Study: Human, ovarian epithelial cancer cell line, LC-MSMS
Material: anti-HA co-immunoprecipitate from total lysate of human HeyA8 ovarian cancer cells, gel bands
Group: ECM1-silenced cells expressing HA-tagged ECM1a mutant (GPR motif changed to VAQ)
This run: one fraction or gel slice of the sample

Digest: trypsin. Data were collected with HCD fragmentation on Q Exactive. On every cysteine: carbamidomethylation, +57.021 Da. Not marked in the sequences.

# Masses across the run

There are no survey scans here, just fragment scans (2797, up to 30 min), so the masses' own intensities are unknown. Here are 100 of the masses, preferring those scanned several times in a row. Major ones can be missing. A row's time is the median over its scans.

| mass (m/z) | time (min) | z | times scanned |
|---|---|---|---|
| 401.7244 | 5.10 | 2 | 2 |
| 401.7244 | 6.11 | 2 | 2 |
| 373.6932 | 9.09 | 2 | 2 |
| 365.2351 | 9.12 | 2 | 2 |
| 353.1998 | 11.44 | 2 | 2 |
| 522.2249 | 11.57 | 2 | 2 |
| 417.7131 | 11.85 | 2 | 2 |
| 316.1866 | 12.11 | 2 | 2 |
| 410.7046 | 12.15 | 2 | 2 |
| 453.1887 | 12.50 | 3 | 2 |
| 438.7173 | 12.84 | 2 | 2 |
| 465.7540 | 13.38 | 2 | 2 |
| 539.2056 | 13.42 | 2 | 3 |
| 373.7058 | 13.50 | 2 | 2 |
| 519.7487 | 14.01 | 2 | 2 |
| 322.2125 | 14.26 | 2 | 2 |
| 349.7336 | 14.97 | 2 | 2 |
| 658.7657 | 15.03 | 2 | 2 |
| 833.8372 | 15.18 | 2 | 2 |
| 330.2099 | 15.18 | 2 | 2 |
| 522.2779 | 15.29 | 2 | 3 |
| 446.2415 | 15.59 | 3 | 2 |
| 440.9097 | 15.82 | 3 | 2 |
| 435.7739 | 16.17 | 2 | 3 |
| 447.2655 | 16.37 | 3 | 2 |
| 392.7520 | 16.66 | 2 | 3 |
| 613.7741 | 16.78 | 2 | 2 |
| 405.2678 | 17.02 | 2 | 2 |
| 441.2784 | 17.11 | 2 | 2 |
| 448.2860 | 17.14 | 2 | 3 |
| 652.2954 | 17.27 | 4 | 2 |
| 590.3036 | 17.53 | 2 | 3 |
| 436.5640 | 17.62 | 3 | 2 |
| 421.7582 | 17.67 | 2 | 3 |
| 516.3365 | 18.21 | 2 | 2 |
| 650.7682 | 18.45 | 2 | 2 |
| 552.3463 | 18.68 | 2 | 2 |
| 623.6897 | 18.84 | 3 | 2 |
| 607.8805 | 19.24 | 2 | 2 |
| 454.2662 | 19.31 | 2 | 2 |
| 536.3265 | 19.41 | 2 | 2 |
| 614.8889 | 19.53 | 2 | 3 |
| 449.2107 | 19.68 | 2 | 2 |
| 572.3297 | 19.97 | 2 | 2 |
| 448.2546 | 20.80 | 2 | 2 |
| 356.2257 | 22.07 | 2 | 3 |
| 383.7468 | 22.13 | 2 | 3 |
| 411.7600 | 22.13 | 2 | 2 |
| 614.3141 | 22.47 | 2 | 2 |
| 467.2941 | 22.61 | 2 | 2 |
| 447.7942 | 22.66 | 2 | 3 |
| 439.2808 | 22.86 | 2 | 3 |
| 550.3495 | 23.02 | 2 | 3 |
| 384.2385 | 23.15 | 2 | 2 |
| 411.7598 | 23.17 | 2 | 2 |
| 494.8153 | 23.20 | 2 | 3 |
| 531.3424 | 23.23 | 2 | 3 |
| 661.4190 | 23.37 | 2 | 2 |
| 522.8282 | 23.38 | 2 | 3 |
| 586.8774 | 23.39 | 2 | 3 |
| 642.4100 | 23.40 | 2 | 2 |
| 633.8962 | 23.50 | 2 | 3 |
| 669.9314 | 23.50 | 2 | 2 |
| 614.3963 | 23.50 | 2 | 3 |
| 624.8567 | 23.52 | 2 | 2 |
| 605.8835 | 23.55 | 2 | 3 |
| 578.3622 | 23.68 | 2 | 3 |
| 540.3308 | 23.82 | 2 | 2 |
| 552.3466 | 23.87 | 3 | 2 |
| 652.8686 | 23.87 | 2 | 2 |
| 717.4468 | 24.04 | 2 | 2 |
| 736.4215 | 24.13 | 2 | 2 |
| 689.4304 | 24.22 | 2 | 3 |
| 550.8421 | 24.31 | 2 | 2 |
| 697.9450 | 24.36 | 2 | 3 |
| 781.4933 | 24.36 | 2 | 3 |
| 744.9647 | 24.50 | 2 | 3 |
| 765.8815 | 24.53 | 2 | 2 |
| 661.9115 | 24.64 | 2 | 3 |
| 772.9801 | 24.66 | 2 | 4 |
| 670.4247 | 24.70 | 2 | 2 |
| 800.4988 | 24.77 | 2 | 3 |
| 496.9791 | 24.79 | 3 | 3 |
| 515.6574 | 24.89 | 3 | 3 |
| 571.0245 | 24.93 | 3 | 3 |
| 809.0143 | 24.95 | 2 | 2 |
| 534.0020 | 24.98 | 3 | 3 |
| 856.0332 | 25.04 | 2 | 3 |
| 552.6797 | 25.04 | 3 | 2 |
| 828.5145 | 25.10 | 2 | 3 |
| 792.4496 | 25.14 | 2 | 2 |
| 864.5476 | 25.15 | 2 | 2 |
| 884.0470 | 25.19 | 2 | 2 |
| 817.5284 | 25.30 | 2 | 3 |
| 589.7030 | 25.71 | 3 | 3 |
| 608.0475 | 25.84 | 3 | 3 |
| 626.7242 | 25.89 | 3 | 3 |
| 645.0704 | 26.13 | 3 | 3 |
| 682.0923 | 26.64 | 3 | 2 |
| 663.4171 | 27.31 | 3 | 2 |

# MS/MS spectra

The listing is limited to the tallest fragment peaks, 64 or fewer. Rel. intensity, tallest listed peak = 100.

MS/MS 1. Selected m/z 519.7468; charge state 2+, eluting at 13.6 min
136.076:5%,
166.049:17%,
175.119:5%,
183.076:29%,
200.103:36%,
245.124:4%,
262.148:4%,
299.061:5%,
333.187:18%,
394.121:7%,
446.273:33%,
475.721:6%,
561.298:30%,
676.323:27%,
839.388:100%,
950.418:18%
Putative peptide: AQYDDIASR
Match confidence: high
Could also be: none
Interpreted peaks:
  136.076 imm. Y
  175.119 y1
  183.076 b2-NH3
  200.103 b2
  245.124 y2-NH3
  262.148 y2
  333.187 y3
  394.121 internal YDD
  446.273 y4
  475.721 y8-NH3^2
  561.298 y5
  676.323 y6
  839.388 y7
  950.418 y8-NH3

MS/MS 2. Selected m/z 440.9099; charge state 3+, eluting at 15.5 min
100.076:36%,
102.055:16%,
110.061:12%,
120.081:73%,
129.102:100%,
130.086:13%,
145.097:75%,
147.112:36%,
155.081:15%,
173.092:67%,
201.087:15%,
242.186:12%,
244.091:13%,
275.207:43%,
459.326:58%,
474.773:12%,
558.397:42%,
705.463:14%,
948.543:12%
Putative peptide: TAAENEFVALKK
Match confidence: low
Could also be: ATAENEFVALKK, low
Different peptides fit this precursor.
Interpreted peaks, assuming the first:
  102.055 imm. E
  120.081 imm. F
  129.102 y1-H2O
  130.086 y1-NH3
  145.097 a2
  147.112 y1
  155.081 b2-H2O
  173.092 b2
  201.087 internal AE
  242.186 internal LK
  244.091 internal EN
  275.207 y2
  459.326 y4
  474.773 y8^2
  558.397 y5
  705.463 y6
  948.543 y8

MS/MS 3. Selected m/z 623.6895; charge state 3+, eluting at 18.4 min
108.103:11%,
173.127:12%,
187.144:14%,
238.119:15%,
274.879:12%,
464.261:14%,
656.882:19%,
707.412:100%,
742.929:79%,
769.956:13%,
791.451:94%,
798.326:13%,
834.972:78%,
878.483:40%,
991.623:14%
Putative peptide: LSSPATLNSRVATVSLPR
Match confidence: fairly high
Could also be: none
Interpreted peaks:
  173.127 a2
  656.882 y12^2
  707.412 y13^2
  742.929 y14^2
  791.451 y15^2
  834.972 y16^2
  878.483 y17^2

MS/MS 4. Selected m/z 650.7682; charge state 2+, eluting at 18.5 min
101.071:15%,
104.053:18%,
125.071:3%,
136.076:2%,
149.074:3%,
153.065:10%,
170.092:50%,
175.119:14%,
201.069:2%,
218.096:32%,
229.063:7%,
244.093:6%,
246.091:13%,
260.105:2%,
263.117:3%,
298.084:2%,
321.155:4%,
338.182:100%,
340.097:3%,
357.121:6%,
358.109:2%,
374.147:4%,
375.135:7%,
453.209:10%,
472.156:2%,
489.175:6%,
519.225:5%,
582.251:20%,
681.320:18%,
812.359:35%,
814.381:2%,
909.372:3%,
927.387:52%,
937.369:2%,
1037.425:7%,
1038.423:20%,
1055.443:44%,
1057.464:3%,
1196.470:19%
Putative peptide: NMQDMVEDYR
Match confidence: high
Could also be: none
Interpreted peaks:
  101.071 imm. Q
  104.053 imm. M
  136.076 imm. Y
  175.119 y1
  218.096 a2
  229.063 b2-NH3
  244.093 internal QD
  246.091 b2
  260.105 internal MQ
  321.155 y2-NH3
  338.182 y2
  357.121 b3-NH3
  374.147 b3
  375.135 internal MQD
  453.209 y3
  489.175 b4
  519.225 y8-H2O^2
  582.251 y4
  681.320 y5
  812.359 y6
  909.372 y7-H2O
  927.387 y7
  1037.425 y8-H2O
  1038.423 y8-NH3
  1055.443 y8

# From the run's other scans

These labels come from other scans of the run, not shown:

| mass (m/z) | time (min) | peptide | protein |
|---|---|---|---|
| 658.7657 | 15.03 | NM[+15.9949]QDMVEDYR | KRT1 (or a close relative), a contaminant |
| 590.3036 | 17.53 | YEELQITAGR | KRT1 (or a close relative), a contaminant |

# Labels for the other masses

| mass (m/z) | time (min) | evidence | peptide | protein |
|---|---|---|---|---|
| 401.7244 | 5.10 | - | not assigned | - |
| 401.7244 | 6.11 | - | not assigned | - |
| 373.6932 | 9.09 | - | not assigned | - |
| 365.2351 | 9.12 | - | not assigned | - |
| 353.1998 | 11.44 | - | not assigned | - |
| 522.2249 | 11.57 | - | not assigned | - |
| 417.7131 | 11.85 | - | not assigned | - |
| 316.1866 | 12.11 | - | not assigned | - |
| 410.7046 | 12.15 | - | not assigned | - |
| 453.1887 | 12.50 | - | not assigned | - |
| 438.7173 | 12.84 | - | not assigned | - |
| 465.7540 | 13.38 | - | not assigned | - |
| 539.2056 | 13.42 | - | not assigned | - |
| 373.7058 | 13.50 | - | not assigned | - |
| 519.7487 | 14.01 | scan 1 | AQYDDIASR | - |
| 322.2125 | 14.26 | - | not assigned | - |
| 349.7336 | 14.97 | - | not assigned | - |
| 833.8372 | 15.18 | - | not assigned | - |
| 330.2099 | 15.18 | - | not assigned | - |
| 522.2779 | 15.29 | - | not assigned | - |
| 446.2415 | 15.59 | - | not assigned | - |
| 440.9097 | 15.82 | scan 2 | TAAENEFVALKK (uncertain) | KRT75 (or a close relative), a contaminant, if the peptide is right |
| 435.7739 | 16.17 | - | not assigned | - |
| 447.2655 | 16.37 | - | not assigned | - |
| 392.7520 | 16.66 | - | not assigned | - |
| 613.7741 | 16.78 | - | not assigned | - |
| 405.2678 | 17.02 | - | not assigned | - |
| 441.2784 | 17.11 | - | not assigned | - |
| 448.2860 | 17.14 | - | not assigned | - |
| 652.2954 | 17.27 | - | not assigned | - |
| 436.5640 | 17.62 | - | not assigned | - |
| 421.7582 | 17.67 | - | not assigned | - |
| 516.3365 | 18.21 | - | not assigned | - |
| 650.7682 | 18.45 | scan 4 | NMQDMVEDYR | KRT1 (or a close relative), a contaminant |
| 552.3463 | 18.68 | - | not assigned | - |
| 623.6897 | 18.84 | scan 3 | LSSPATLNSRVATVSLPR | Trypsin (P00761) of Sus scrofa, a contaminant |
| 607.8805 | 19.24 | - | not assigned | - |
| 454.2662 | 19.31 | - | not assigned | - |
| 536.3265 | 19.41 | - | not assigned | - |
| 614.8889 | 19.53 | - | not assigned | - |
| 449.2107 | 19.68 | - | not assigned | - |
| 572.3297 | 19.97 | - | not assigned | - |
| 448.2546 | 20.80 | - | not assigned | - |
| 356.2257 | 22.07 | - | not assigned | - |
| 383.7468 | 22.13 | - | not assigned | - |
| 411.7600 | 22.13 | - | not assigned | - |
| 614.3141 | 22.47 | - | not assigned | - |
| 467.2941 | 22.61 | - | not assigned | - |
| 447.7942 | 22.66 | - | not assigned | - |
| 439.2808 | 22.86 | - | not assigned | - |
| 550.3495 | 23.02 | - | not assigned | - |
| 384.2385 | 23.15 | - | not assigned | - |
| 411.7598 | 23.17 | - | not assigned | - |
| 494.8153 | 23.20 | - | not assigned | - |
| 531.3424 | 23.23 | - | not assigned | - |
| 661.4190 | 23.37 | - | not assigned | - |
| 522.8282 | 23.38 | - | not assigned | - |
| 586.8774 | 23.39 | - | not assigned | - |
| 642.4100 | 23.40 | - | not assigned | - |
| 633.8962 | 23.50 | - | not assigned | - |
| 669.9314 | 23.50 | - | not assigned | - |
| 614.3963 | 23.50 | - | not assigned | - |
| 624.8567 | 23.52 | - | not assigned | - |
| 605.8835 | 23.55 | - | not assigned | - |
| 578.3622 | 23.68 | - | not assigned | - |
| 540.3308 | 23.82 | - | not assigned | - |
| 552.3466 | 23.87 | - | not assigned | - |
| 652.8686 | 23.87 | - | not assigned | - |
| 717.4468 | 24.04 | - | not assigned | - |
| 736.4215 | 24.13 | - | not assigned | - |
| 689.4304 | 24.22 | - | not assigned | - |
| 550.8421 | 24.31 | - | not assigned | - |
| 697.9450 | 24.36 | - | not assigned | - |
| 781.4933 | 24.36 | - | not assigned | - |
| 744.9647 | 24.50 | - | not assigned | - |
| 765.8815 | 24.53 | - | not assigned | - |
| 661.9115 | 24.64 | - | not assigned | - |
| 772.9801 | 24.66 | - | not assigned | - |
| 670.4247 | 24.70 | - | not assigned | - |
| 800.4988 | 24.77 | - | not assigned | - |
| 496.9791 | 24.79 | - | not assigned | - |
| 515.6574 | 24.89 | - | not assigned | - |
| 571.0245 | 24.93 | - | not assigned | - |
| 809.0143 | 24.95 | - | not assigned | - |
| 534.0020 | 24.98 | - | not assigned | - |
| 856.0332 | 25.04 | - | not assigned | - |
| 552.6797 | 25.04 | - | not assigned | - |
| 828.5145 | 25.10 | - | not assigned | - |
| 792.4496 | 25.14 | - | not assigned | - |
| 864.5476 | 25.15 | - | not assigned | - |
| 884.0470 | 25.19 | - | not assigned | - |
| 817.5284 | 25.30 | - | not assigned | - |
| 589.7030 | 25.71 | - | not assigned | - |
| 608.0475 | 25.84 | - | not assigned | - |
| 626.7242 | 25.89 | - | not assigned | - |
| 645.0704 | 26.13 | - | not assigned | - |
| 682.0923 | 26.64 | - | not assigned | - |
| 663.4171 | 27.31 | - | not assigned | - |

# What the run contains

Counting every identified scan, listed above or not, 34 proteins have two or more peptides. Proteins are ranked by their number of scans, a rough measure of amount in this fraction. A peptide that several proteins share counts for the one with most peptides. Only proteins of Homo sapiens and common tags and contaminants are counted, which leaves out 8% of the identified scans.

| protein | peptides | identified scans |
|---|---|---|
| Keratin, type II cytoskeletal 1 (KRT1, P04264), a common contaminant | 40 | 53 |
| Keratin, type I cytoskeletal 10 (KRT10, P13645), a common contaminant | 25 | 31 |
| Keratin, type I cytoskeletal 9 (KRT9, P35527), a common contaminant | 24 | 29 |
| Endoplasmic reticulum chaperone BiP (HSPA5, P11021) | 20 | 26 |
| Keratin, type II cytoskeletal 2 epidermal (KRT2, P35908), a common contaminant | 18 | 20 |
| Hornerin (HRNR, Q86YZ3), a common contaminant | 16 | 19 |
| Keratin, type I cytoskeletal 14 (KRT14, P02533), a common contaminant | 15 | 17 |
| Trypsin (P00761, Sus scrofa), a common contaminant | 10 | 13 |
| Moesin (MSN, P26038) | 12 | 12 |
| Albumin (ALB, P02768) | 11 | 12 |
| Junction plakoglobin (JUP, P14923) | 9 | 9 |
| Keratin, type II cytoskeletal 5 (KRT5, P13647), a common contaminant | 8 | 8 |
| Albumin (ALB, P02769, Bos taurus), a common contaminant | 8 | 8 |
| Keratin, type II cytoskeletal 6A (KRT6A, P02538) (or a close relative), a common contaminant | 7 | 8 |
| Keratin, type II cuticular Hb3 (KRT83, P78385) (or a close relative), a common contaminant | 6 | 7 |
| Desmoplakin (DSP, P15924) | 6 | 6 |
| Keratin, type I cytoskeletal 16 (KRT16, P08779), a common contaminant | 6 | 6 |
| Prelamin-A/C (LMNA, P02545) | 6 | 6 |
| Serotransferrin (TF, Q29443, Bos taurus), a common contaminant | 5 | 5 |
| Dermcidin (DCD, P81605), a common contaminant | 4 | 5 |
| Apolipoprotein A-I (APOA1, P02647) | 4 | 4 |
| Histone H2B type 1-J (H2BC11, P06899) (or a close relative) | 3 | 3 |
| Immunoglobulin gamma-1 heavy chain (P0DOX5) (or a close relative) | 3 | 3 |
| Keratin, type II cuticular Hb5 (KRT85, P78386), a common contaminant | 3 | 3 |
| Histone H4 (H4C1, P62805) | 2 | 3 |
| 14-3-3 protein sigma (SFN, P31947) | 2 | 2 |
| Heat shock protein HSP 90-alpha (HSP90AA1, P07900) | 2 | 2 |
| Keratin, type II cytoskeletal 75 (KRT75, O95678), a common contaminant | 2 | 2 |
| Keratin, type I cytoskeletal 17 (KRT17, Q04695), a common contaminant | 2 | 2 |
| Serotransferrin (TF, P02787) | 2 | 2 |
| Myosin-9 (MYH9, P35579) | 2 | 2 |
| Protein S100-A8 (S100A8, P05109) | 2 | 2 |
| Desmoglein-1 (DSG1, Q02413), a common contaminant | 2 | 2 |
| Keratin, type I cuticular Ha6 (KRT36, O76013), a common contaminant | 2 | 2 |